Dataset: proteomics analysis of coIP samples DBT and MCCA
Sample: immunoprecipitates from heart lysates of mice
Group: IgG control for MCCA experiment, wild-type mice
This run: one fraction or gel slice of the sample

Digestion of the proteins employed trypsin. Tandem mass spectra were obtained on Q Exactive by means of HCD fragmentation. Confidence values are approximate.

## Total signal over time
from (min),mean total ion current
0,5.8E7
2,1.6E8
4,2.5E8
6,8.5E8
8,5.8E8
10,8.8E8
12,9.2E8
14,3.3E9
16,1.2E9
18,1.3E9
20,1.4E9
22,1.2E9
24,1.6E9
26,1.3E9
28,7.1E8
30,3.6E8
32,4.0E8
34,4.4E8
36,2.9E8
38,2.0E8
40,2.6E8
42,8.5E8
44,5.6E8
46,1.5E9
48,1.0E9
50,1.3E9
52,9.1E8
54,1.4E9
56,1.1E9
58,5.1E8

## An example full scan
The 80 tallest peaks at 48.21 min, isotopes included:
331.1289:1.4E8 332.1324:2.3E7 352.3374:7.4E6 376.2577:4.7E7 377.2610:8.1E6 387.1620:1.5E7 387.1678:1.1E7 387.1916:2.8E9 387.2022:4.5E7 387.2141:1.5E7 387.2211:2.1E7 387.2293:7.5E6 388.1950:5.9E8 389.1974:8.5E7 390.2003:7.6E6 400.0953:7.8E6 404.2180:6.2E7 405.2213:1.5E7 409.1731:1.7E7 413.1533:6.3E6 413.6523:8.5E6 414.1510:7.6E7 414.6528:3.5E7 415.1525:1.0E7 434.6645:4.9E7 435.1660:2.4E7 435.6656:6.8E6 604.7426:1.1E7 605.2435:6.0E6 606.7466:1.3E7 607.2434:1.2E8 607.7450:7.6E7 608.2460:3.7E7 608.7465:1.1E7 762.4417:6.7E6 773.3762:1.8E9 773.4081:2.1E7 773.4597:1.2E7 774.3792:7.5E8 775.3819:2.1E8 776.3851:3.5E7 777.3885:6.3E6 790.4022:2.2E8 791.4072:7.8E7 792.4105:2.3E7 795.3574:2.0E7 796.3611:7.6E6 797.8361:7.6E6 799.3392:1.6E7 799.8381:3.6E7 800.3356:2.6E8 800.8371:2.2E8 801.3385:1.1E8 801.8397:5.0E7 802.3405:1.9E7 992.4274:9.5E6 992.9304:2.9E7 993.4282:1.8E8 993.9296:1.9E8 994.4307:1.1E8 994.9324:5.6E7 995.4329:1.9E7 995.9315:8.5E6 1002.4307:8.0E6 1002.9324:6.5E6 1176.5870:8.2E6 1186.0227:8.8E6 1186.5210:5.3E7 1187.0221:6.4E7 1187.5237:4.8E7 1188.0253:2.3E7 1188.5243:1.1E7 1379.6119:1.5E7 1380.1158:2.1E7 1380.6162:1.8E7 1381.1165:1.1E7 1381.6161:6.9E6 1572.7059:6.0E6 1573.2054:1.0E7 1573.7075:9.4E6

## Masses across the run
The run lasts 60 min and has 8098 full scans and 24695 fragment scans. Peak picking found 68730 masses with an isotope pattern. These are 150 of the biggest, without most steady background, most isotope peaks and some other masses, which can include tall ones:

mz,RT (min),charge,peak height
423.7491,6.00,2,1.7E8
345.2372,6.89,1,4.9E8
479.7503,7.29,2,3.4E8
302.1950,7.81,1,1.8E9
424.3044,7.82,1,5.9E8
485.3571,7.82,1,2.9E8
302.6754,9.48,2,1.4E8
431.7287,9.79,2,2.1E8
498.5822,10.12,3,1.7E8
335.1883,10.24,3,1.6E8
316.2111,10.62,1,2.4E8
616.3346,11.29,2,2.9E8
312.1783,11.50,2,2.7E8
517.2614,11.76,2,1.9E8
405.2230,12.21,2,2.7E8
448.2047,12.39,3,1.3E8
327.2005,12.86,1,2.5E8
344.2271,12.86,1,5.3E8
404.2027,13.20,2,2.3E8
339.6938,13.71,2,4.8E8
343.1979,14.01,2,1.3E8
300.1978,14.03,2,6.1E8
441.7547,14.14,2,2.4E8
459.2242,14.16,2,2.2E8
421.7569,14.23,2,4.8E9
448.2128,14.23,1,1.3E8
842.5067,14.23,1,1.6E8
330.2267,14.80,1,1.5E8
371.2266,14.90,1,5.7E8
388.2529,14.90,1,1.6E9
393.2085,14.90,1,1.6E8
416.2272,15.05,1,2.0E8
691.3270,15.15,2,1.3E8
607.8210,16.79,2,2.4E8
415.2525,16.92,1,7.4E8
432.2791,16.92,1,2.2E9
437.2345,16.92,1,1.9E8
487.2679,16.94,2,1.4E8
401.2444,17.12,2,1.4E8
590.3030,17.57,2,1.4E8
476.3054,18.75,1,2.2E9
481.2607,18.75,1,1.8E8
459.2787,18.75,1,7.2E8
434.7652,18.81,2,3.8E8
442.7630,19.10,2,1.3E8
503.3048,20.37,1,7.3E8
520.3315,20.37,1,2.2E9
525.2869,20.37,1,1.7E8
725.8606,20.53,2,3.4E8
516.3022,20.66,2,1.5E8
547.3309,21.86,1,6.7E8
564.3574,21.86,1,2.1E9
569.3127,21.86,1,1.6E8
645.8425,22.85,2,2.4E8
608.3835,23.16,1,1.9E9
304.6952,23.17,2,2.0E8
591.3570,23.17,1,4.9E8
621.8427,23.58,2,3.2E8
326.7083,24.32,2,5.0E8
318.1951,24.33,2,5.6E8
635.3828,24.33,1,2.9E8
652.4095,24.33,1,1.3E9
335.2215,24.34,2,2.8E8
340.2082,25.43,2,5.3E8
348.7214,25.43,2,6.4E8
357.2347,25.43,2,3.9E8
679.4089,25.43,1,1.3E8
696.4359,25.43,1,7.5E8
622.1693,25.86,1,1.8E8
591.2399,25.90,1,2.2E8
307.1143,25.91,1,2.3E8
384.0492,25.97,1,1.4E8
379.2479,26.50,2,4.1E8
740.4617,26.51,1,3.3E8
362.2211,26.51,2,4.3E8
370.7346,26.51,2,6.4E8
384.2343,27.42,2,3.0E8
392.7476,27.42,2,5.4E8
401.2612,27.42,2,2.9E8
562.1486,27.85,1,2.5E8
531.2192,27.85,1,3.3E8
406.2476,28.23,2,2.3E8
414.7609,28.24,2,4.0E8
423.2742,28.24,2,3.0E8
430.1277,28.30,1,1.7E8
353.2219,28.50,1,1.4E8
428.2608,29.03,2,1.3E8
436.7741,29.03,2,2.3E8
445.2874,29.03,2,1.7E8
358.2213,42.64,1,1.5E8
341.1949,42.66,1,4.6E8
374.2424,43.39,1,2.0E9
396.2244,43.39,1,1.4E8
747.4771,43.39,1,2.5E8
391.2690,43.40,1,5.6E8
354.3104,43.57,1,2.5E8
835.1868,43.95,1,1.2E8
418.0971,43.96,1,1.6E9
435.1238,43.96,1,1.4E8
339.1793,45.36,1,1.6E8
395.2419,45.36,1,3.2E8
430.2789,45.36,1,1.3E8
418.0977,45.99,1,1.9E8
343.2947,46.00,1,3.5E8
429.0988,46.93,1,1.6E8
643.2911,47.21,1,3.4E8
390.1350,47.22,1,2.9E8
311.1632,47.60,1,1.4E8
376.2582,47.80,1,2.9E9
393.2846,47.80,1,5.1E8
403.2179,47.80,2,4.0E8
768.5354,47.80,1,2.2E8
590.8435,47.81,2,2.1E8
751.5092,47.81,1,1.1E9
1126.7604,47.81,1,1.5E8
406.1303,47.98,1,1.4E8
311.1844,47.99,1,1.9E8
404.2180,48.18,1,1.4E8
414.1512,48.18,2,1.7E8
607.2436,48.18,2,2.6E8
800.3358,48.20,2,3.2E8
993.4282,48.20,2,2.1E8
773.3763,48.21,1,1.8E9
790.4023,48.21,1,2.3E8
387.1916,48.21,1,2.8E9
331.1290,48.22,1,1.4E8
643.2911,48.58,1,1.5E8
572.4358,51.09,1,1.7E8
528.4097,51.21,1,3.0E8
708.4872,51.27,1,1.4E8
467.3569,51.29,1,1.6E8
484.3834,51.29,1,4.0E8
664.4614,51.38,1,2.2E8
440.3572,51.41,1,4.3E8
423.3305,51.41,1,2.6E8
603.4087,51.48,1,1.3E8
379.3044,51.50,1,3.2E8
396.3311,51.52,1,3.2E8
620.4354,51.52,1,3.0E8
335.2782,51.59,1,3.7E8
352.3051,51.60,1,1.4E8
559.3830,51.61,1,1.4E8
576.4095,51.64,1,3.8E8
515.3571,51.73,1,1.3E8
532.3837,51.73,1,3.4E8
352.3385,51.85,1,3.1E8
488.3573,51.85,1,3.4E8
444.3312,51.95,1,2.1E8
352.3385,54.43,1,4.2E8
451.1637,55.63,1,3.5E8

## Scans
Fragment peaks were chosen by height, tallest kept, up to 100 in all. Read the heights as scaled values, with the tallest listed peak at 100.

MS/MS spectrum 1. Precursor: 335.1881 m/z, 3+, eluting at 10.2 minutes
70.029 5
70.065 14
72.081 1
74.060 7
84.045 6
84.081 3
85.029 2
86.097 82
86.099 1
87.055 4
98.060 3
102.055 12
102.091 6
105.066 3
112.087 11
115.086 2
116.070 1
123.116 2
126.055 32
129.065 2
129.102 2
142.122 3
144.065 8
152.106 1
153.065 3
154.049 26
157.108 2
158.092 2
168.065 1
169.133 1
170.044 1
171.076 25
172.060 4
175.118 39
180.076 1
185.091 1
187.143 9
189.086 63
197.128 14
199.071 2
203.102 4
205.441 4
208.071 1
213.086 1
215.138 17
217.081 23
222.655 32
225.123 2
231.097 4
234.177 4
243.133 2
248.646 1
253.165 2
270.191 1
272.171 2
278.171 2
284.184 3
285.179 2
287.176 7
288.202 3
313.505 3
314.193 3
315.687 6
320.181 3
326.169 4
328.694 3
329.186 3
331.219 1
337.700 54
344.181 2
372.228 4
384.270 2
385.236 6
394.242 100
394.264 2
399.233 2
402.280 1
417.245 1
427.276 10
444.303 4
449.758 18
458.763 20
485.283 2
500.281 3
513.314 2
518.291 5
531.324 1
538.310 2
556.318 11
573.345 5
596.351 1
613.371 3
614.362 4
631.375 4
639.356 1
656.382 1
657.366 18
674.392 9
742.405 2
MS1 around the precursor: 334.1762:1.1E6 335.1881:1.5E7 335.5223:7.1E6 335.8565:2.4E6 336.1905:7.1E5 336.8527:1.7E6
What it could be:
1. SEITELRR (0.99)
Peak assignments: 175.118 is y1, 331.219 is y2, 444.303 is y3, 222.655 is y3^2+, 573.345 is y4, 287.176 is y4^2+, 674.392 is y5, 337.700 is y5^2+, 394.242 is y6^2+, 458.763 is y7^2+, 217.081 is b2, 157.108 is y1-H2O, 158.092 is y1-NH3, 314.193 is y2-NH3, 427.276 is y3-NH3, 556.318 is y4-NH3, 278.171 is y4-H2O^2+, 656.382 is y5-H2O, 657.366 is y5-NH3, 328.694 is y5-H2O^2+, 385.236 is y6-H2O^2+, 449.758 is y7-H2O^2+, 199.071 is b2-H2O, 189.086 is a2, 329.186 is p-H2O^3+, 187.143 is int. IT-CO, 197.128 is int. IT-H2O, 203.102 is int. TE-CO, 213.086 is int. TE-H2O, 215.138 is int. IT, 225.123 is int. EI-H2O, 231.097 is int. TE, 243.133 is int. EI, 270.191 is int. LR, 326.169 is int. EIT-H2O, 344.181 is int. EIT, 399.233 is int. ELR, 500.281 is int. TELR, 74.060 is T immonium, 84.045 is E-H2O immonium, 86.097 is L/I immonium, 102.055 is E immonium, 112.087 is R-NH3 immonium

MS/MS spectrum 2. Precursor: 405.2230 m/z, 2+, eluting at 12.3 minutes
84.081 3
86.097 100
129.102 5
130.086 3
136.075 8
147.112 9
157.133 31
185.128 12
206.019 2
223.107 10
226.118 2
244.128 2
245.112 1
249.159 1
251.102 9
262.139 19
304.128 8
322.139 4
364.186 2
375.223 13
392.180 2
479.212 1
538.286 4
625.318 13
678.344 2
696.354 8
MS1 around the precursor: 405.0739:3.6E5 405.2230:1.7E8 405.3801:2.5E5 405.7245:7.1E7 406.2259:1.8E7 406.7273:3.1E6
What it could be:
1. LASYLDK (0.99)
Peak assignments: 147.112 is y1, 262.139 is y2, 375.223 is y3, 538.286 is y4, 625.318 is y5, 696.354 is y6, 185.128 is b2, 129.102 is y1-H2O, 130.086 is y1-NH3, 244.128 is y2-H2O, 245.112 is y2-NH3, 678.344 is y6-H2O, 157.133 is a2, 223.107 is int. SY-CO, 251.102 is int. SY, 304.128 is int. ASY-H2O, 322.139 is int. ASY, 364.186 is int. SYL, 392.180 is int. YLD, 479.212 is int. SYLD, 84.081 is K-NH3 immonium, 86.097 is L/I immonium, 136.075 is Y immonium

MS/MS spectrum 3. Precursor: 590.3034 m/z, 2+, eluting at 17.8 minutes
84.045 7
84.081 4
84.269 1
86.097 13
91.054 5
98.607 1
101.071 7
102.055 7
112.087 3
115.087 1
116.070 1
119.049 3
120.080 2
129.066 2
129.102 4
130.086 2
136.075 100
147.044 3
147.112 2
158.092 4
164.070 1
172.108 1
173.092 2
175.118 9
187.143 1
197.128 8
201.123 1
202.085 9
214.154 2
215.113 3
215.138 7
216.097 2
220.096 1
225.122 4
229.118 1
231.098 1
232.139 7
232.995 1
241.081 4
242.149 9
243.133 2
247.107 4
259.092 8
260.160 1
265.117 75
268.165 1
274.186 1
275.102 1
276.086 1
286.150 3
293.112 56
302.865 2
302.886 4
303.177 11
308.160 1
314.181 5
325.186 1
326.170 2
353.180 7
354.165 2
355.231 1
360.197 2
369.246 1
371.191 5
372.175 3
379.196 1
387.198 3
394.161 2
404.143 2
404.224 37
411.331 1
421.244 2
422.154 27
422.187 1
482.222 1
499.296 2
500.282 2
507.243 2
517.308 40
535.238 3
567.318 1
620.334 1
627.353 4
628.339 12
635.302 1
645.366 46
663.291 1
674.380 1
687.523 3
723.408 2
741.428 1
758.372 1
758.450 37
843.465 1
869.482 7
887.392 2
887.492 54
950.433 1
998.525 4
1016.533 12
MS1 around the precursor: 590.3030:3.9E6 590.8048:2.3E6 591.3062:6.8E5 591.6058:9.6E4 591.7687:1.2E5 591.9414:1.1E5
What it could be:
1. YEELQITAGR (0.99)
Peak assignments: 175.118 is y1, 232.139 is y2, 303.177 is y3, 404.224 is y4, 517.308 is y5, 645.366 is y6, 758.450 is y7, 887.492 is y8, 1016.533 is y9, 293.112 is b2, 422.154 is b3, 535.238 is b4, 663.291 is b5, 158.092 is y1-NH3, 215.113 is y2-NH3, 286.150 is y3-NH3, 387.198 is y4-NH3, 499.296 is y5-H2O, 500.282 is y5-NH3, 627.353 is y6-H2O, 628.339 is y6-NH3, 314.181 is y6-H2O^2+, 741.428 is y7-NH3, 869.482 is y8-H2O, 998.525 is y9-H2O, 275.102 is b2-H2O, 404.143 is b3-H2O, 758.372 is b6-H2O, 265.117 is a2, 394.161 is a3, 507.243 is a4, 635.302 is a5, 129.066 is int. AG, 173.092 is int. TA, 187.143 is int. IT-CO, 197.128 is int. IT-H2O, 214.154 is int. LQ-CO, 215.138 is int. IT, 225.122 is int. EL-H2O, 231.098 is int. EE-CO, 241.081 is int. EE-H2O, 242.149 is int. LQ, 243.133 is int. EL, 259.092 is int. EE, 353.180 is int. ELQ-H2O, 354.165 is int. EEL-H2O, 355.231 is int. LQI, 371.191 is int. ELQ, 372.175 is int. EEL, 84.045 is E-H2O immonium, 86.097 is L/I immonium, 101.071 is Q immonium, 102.055 is E immonium, 112.087 is R-NH3 immonium, 136.075 is Y immonium

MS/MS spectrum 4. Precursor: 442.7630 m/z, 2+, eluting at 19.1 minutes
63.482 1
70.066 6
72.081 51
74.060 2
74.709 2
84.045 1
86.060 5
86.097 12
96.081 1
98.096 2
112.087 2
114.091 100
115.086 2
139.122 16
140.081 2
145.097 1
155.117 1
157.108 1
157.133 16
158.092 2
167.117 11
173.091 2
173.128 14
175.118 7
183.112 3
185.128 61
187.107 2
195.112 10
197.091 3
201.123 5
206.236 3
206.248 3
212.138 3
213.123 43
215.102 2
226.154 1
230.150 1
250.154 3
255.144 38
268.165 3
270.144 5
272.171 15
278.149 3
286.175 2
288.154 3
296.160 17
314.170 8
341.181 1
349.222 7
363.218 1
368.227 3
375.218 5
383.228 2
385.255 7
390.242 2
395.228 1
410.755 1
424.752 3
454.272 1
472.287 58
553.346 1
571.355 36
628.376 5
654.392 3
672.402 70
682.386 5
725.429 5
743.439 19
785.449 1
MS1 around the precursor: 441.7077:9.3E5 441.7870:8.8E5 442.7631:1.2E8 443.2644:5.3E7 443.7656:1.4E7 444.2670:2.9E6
What it could be:
1. [Acetyl]-VATVSLPR (0.85)
Peak assignments: 175.118 is y1, 272.171 is y2, 385.255 is y3, 472.287 is y4, 571.355 is y5, 672.402 is y6, 743.439 is y7, 213.123 is b2, 314.170 is b3, 157.108 is y1-H2O, 158.092 is y1-NH3, 255.144 is y2-NH3, 368.227 is y3-NH3, 454.272 is y4-H2O, 553.346 is y5-H2O, 654.392 is y6-H2O, 725.429 is y7-H2O, 363.218 is y7-H2O^2+, 195.112 is b2-H2O, 296.160 is b3-H2O, 395.228 is b4-H2O, 114.091 is a1, 185.128 is a2, 286.175 is a3, 145.097 is int. AT-CO, 173.091 is int. AT, 173.128 is int. TV-CO, 183.112 is int. TV-H2O, 187.107 is int. VS, 201.123 is int. TV, 270.144 is int. TVS-H2O, 288.154 is int. TVS, 70.066 is P immonium, 72.081 is V immonium, 74.060 is T immonium, 86.097 is L/I immonium, 112.087 is R-NH3 immonium

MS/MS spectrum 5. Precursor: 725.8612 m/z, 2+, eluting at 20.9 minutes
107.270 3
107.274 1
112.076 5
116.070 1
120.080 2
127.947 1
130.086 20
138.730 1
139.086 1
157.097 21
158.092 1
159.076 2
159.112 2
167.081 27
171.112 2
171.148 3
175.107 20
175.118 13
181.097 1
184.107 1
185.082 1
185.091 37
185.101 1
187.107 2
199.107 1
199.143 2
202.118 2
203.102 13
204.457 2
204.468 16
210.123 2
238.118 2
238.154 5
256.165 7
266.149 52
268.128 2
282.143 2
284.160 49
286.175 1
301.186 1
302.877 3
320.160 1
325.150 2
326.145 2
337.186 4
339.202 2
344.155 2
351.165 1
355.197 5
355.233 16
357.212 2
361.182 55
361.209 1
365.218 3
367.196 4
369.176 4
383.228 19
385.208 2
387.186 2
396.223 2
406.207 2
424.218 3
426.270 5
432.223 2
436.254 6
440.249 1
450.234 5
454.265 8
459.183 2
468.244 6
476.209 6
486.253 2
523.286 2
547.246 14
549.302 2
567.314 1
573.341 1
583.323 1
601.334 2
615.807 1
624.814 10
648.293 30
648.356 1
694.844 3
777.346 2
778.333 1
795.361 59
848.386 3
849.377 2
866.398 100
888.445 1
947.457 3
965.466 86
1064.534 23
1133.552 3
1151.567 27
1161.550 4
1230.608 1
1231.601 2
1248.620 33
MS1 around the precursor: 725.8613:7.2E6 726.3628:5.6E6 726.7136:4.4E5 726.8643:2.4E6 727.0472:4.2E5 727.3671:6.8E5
What it could be:
1. TTPSVVAFTADGER (0.99)
Peak assignments: 175.118 is y1, 361.182 is y3, 476.209 is y4, 547.246 is y5, 648.293 is y6, 795.361 is y7, 866.398 is y8, 965.466 is y9, 1064.534 is y10, 1151.567 is y11, 1248.620 is y12, 624.814 is y12^2+, 203.102 is b2, 387.186 is b4, 486.253 is b5, 158.092 is y1-NH3, 344.155 is y3-NH3, 459.183 is y4-NH3, 777.346 is y7-H2O, 778.333 is y7-NH3, 848.386 is y8-H2O, 849.377 is y8-NH3, 947.457 is y9-H2O, 1133.552 is y11-H2O, 1230.608 is y12-H2O, 1231.601 is y12-NH3, 615.807 is y12-H2O^2+, 185.091 is b2-H2O, 282.143 is b3-H2O, 369.176 is b4-H2O, 468.244 is b5-H2O, 567.314 is b6-H2O, 175.107 is a2, 159.112 is int. SV-CO, 171.112 is int. VA, 171.148 is int. VV-CO, 181.097 is int. TP-H2O, 187.107 is int. SV, 199.107 is int. TP, 199.143 is int. VV, 266.149 is int. PSV-H2O, 284.160 is int. PSV, 286.175 is int. SVV, 320.160 is int. AFT, 357.212 is int. SVVA, 383.228 is int. PSVV, 385.208 is int. TPSV, 454.265 is int. PSVVA, 601.334 is int. PSVVAF, 120.080 is F immonium

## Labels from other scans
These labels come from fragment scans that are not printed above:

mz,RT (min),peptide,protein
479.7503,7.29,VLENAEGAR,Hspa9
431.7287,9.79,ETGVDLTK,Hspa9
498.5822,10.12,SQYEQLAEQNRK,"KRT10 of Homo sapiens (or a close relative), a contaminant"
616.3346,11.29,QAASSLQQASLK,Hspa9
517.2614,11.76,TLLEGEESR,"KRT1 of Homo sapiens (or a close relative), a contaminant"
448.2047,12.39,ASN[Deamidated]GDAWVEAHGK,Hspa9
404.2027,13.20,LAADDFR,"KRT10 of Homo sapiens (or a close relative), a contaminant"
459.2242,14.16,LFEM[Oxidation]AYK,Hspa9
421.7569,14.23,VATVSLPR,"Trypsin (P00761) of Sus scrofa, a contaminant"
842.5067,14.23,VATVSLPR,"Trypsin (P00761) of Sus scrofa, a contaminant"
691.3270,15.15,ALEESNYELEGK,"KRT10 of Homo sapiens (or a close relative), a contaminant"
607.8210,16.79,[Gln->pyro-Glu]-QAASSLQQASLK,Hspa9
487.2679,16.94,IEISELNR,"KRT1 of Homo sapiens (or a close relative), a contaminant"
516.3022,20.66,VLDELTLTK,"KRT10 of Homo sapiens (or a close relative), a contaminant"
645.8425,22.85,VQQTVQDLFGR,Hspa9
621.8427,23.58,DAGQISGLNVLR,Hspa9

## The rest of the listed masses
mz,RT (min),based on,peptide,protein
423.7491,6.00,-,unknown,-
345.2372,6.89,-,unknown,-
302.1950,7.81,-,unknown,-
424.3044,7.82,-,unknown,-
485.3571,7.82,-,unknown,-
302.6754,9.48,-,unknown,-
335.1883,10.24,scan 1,SEITELRR,"KRT10 of Homo sapiens (or a close relative), a contaminant"
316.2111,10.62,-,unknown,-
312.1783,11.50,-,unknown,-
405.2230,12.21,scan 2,LASYLDK,"KRT9 of Homo sapiens (or a close relative), a contaminant"
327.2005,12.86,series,"likely an ethoxylated polymer, one of a series with steps of C2H4O",-
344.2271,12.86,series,"likely an ethoxylated polymer, one of a series with steps of C2H4O",-
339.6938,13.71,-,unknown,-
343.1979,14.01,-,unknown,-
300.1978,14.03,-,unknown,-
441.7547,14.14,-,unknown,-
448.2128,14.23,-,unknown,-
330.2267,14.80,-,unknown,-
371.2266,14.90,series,"likely an ethoxylated polymer, one of a series with steps of C2H4O",-
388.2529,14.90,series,"likely an ethoxylated polymer, one of a series with steps of C2H4O",-
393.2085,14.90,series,"likely an ethoxylated polymer, one of a series with steps of C2H4O",-
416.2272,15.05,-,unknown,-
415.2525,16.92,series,"likely an ethoxylated polymer, one of a series with steps of C2H4O",-
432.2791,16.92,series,"likely an ethoxylated polymer, one of a series with steps of C2H4O",-
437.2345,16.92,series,"likely an ethoxylated polymer, one of a series with steps of C2H4O",-
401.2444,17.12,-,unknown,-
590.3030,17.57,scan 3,YEELQITAGR,"KRT1 of Homo sapiens (or a close relative), a contaminant"
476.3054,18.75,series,"likely an ethoxylated polymer, one of a series with steps of C2H4O",-
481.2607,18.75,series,"likely an ethoxylated polymer, one of a series with steps of C2H4O",-
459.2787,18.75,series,"likely an ethoxylated polymer, one of a series with steps of C2H4O",-
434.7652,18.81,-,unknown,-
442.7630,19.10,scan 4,[Acetyl]-VATVSLPR,"Trypsin (P00761) of Sus scrofa, a contaminant"
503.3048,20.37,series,"likely an ethoxylated polymer, one of a series with steps of C2H4O",-
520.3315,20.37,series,"likely an ethoxylated polymer, one of a series with steps of C2H4O",-
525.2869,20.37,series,"likely an ethoxylated polymer, one of a series with steps of C2H4O",-
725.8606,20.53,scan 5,TTPSVVAFTADGER,Hspa9
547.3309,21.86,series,"likely an ethoxylated polymer, one of a series with steps of C2H4O",-
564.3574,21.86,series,"likely an ethoxylated polymer, one of a series with steps of C2H4O",-
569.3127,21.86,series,"likely an ethoxylated polymer, one of a series with steps of C2H4O",-
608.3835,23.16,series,"likely an ethoxylated polymer, one of a series with steps of C2H4O",-
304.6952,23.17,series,"likely an ethoxylated polymer, one of a series with steps of C2H4O",-
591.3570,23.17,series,"likely an ethoxylated polymer, one of a series with steps of C2H4O",-
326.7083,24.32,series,"likely an ethoxylated polymer, one of a series with steps of C2H4O",-
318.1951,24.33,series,"likely an ethoxylated polymer, one of a series with steps of C2H4O",-
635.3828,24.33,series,"likely an ethoxylated polymer, one of a series with steps of C2H4O",-
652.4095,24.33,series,"likely an ethoxylated polymer, one of a series with steps of C2H4O",-
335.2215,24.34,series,"likely an ethoxylated polymer, one of a series with steps of C2H4O",-
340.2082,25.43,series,"likely an ethoxylated polymer, one of a series with steps of C2H4O",-
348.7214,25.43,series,"likely an ethoxylated polymer, one of a series with steps of C2H4O",-
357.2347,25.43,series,"likely an ethoxylated polymer, one of a series with steps of C2H4O",-
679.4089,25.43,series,"likely an ethoxylated polymer, one of a series with steps of C2H4O",-
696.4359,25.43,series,"likely an ethoxylated polymer, one of a series with steps of C2H4O",-
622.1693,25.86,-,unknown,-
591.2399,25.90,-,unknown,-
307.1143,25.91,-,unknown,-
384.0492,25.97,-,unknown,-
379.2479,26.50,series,"likely an ethoxylated polymer, one of a series with steps of C2H4O",-
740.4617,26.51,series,"likely an ethoxylated polymer, one of a series with steps of C2H4O",-
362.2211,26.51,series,"likely an ethoxylated polymer, one of a series with steps of C2H4O",-
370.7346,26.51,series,"likely an ethoxylated polymer, one of a series with steps of C2H4O",-
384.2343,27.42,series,"likely an ethoxylated polymer, one of a series with steps of C2H4O",-
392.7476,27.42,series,"likely an ethoxylated polymer, one of a series with steps of C2H4O",-
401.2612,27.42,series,"likely an ethoxylated polymer, one of a series with steps of C2H4O",-
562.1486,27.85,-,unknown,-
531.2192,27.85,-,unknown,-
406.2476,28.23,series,"likely an ethoxylated polymer, one of a series with steps of C2H4O",-
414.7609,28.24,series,"likely an ethoxylated polymer, one of a series with steps of C2H4O",-
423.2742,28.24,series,"likely an ethoxylated polymer, one of a series with steps of C2H4O",-
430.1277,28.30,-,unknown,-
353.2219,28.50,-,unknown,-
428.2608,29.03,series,"likely an ethoxylated polymer, one of a series with steps of C2H4O",-
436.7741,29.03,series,"likely an ethoxylated polymer, one of a series with steps of C2H4O",-
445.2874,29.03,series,"likely an ethoxylated polymer, one of a series with steps of C2H4O",-
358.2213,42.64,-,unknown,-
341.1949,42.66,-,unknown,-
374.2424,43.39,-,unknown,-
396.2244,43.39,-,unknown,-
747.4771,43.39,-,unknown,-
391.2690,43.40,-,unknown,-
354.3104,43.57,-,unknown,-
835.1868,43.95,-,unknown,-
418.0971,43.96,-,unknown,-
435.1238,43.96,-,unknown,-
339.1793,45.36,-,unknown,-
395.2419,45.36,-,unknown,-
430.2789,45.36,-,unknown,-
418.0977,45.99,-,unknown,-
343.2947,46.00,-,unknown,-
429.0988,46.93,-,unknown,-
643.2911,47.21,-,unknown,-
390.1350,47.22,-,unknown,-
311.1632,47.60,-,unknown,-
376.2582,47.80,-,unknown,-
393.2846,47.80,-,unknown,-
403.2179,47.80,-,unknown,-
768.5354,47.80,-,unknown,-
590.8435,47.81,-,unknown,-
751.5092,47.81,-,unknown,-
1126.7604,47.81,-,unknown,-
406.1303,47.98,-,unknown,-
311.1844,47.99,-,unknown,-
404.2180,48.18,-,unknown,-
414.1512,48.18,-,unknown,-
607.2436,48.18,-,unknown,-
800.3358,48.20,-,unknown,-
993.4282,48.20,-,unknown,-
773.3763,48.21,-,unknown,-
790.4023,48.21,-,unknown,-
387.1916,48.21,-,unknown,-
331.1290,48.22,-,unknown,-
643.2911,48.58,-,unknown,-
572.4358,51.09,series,"likely an ethoxylated polymer, one of a series with steps of C2H4O",-
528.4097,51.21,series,"likely an ethoxylated polymer, one of a series with steps of C2H4O",-
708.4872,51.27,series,"likely an ethoxylated polymer, one of a series with steps of C2H4O",-
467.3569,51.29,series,"likely an ethoxylated polymer, one of a series with steps of C2H4O",-
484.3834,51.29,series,"likely an ethoxylated polymer, one of a series with steps of C2H4O",-
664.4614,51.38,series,"likely an ethoxylated polymer, one of a series with steps of C2H4O",-
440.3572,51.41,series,"likely an ethoxylated polymer, one of a series with steps of C2H4O",-
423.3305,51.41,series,"likely an ethoxylated polymer, one of a series with steps of C2H4O",-
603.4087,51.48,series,"likely an ethoxylated polymer, one of a series with steps of C2H4O",-
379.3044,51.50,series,"likely an ethoxylated polymer, one of a series with steps of C2H4O",-
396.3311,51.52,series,"likely an ethoxylated polymer, one of a series with steps of C2H4O",-
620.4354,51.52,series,"likely an ethoxylated polymer, one of a series with steps of C2H4O",-
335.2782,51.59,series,"likely an ethoxylated polymer, one of a series with steps of C2H4O",-
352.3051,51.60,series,"likely an ethoxylated polymer, one of a series with steps of C2H4O",-
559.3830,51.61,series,"likely an ethoxylated polymer, one of a series with steps of C2H4O",-
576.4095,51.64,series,"likely an ethoxylated polymer, one of a series with steps of C2H4O",-
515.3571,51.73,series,"likely an ethoxylated polymer, one of a series with steps of C2H4O",-
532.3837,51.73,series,"likely an ethoxylated polymer, one of a series with steps of C2H4O",-
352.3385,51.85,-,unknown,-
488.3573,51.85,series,"likely an ethoxylated polymer, one of a series with steps of C2H4O",-
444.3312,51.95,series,"likely an ethoxylated polymer, one of a series with steps of C2H4O",-
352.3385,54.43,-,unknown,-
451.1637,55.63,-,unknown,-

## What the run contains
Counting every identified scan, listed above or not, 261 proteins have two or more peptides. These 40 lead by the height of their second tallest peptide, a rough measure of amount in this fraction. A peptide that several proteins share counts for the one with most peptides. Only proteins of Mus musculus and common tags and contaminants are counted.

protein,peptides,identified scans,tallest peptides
"Stress-70 protein, mitochondrial (Hspa9, P38647)",78,476,3.4E8 3.4E8 3.2E8
"Keratin, type II cytoskeletal 1 (KRT1, P04264, Homo sapiens), a common contaminant",43,180,1.9E8 1.7E8 1.4E8
"Keratin, type I cytoskeletal 10 (KRT10, P13645, Homo sapiens), a common contaminant",41,140,2.3E8 1.7E8 1.6E8
"Keratin, type II cytoskeletal 2 epidermal (KRT2, P35908, Homo sapiens), a common contaminant",41,97,1.2E8 1.0E8 6.9E7
"Sarcoplasmic/endoplasmic reticulum calcium ATPase 2 (Atp2a2, O55143)",60,237,9.7E7 8.2E7 7.7E7
"Trypsin (P00761, Sus scrofa), a common contaminant",8,79,4.8E9 6.6E7 4.4E6
"Trifunctional enzyme subunit alpha, mitochondrial (Hadha, Q8BMS1)",33,90,7.6E7 5.8E7 5.4E7
"Glycogen phosphorylase, muscle form (Pygm, Q9WUB3)",59,144,1.0E8 4.7E7 3.5E7
"Heterogeneous nuclear ribonucleoprotein U (Hnrnpu, Q8VEK3)",26,55,5.5E7 4.7E7 4.4E7
"Heat shock cognate 71 kDa protein (Hspa8, P63017)",36,85,5.7E7 4.6E7 4.1E7
"Keratin, type I cytoskeletal 9 (KRT9, P35527, Homo sapiens), a common contaminant",28,66,2.7E8 4.6E7 2.5E7
"Albumin (ALB, P02769, Bos taurus), a common contaminant",34,86,5.0E7 3.6E7 2.6E7
"Succinate dehydrogenase [ubiquinone] flavoprotein subunit, mitochondrial (Sdha, Q8K2B3)",26,67,4.0E7 3.6E7 3.6E7
"ADP/ATP translocase 1 (Slc25a4, P48962)",17,31,5.5E7 3.6E7 3.3E7
"Carnitine O-palmitoyltransferase 1, muscle isoform (Cpt1b, Q924X2)",32,78,8.9E7 3.3E7 3.0E7
"Endoplasmic reticulum chaperone BiP (Hspa5, P20029)",34,68,3.5E7 3.2E7 3.2E7
"Glycogen phosphorylase, brain form (Pygb, Q8CI94)",33,74,3.0E7 2.9E7 1.5E7
"Immunoglobulin heavy constant mu (Ighm, P01872)",20,39,4.5E7 2.8E7 2.0E7
"MAb 31C6 light chain (LC, A0A0B6VQ20)",11,23,3.3E7 2.8E7 1.5E7
"Aconitate hydratase, mitochondrial (Aco2, Q99KI0)",31,69,3.7E7 2.7E7 2.5E7
"ATP synthase F(1) complex subunit alpha, mitochondrial (Atp5f1a, Q03265)",24,63,3.3E7 2.5E7 2.3E7
"Myosin-6 (Myh6, Q02566)",93,184,3.2E7 2.3E7 2.2E7
"ATP-dependent 6-phosphofructokinase, muscle type (Pfkm, P47857)",28,63,2.5E7 2.0E7 1.3E7
"Alpha-actinin-2 (Actn2, Q9JI91)",41,85,2.1E7 1.7E7 1.4E7
"LIM domain-binding protein 3 (Ldb3, Q9JKS4)",17,34,1.8E7 1.6E7 9.2E6
"Protein transport protein Sec23A (Sec23a, Q01405)",21,34,1.7E7 1.5E7 1.1E7
"Actin, aortic smooth muscle (Acta2, P62737) (or a close relative)",14,23,3.1E7 1.5E7 1.3E7
"Glycogen [starch] synthase, muscle (Gys1, Q9Z1E4)",22,42,1.4E7 1.4E7 6.5E6
"Electrogenic aspartate/glutamate antiporter SLC25A12, mitochondrial (Slc25a12, Q8BH59)",30,51,1.4E7 1.3E7 9.9E6
"Very long-chain specific acyl-CoA dehydrogenase, mitochondrial (Acadvl, P50544)",26,46,1.7E7 1.2E7 9.3E6
"Albumin (Alb, P07724)",20,28,1.2E7 1.2E7 9.7E6
"Isocitrate dehydrogenase [NADP], mitochondrial (Idh2, P54071)",13,19,1.3E7 1.2E7 9.9E6
"MICOS complex subunit Mic60 (Immt, Q8CAQ8)",35,56,1.2E7 1.1E7 8.0E6
"Immunoglobulin heavy constant gamma 2A (Ighg2a, P01865) (or a close relative)",10,39,5.3E7 1.1E7 7.1E6
"Heterogeneous nuclear ribonucleoprotein U-like protein 1 (Hnrnpul1, Q8VDM6)",21,28,1.2E7 1.1E7 8.4E6
"Keratin, type I cytoskeletal 14 (KRT14, P02533, Homo sapiens), a common contaminant",20,27,1.2E7 1.1E7 1.1E7
"Keratin, type II cytoskeletal 5 (KRT5, P13647, Homo sapiens), a common contaminant",23,27,1.1E7 9.7E6 7.8E6
"Polyadenylate-binding protein (Pabpc4, Q6PHQ9)",26,41,1.1E7 9.5E6 8.9E6
"Electrogenic aspartate/glutamate antiporter SLC25A13, mitochondrial (Slc25a13, Q9QXX4)",21,28,9.7E6 8.5E6 6.8E6
"RNA-binding protein FUS (Fus, P56959)",10,22,1.0E7 8.4E6 4.6E6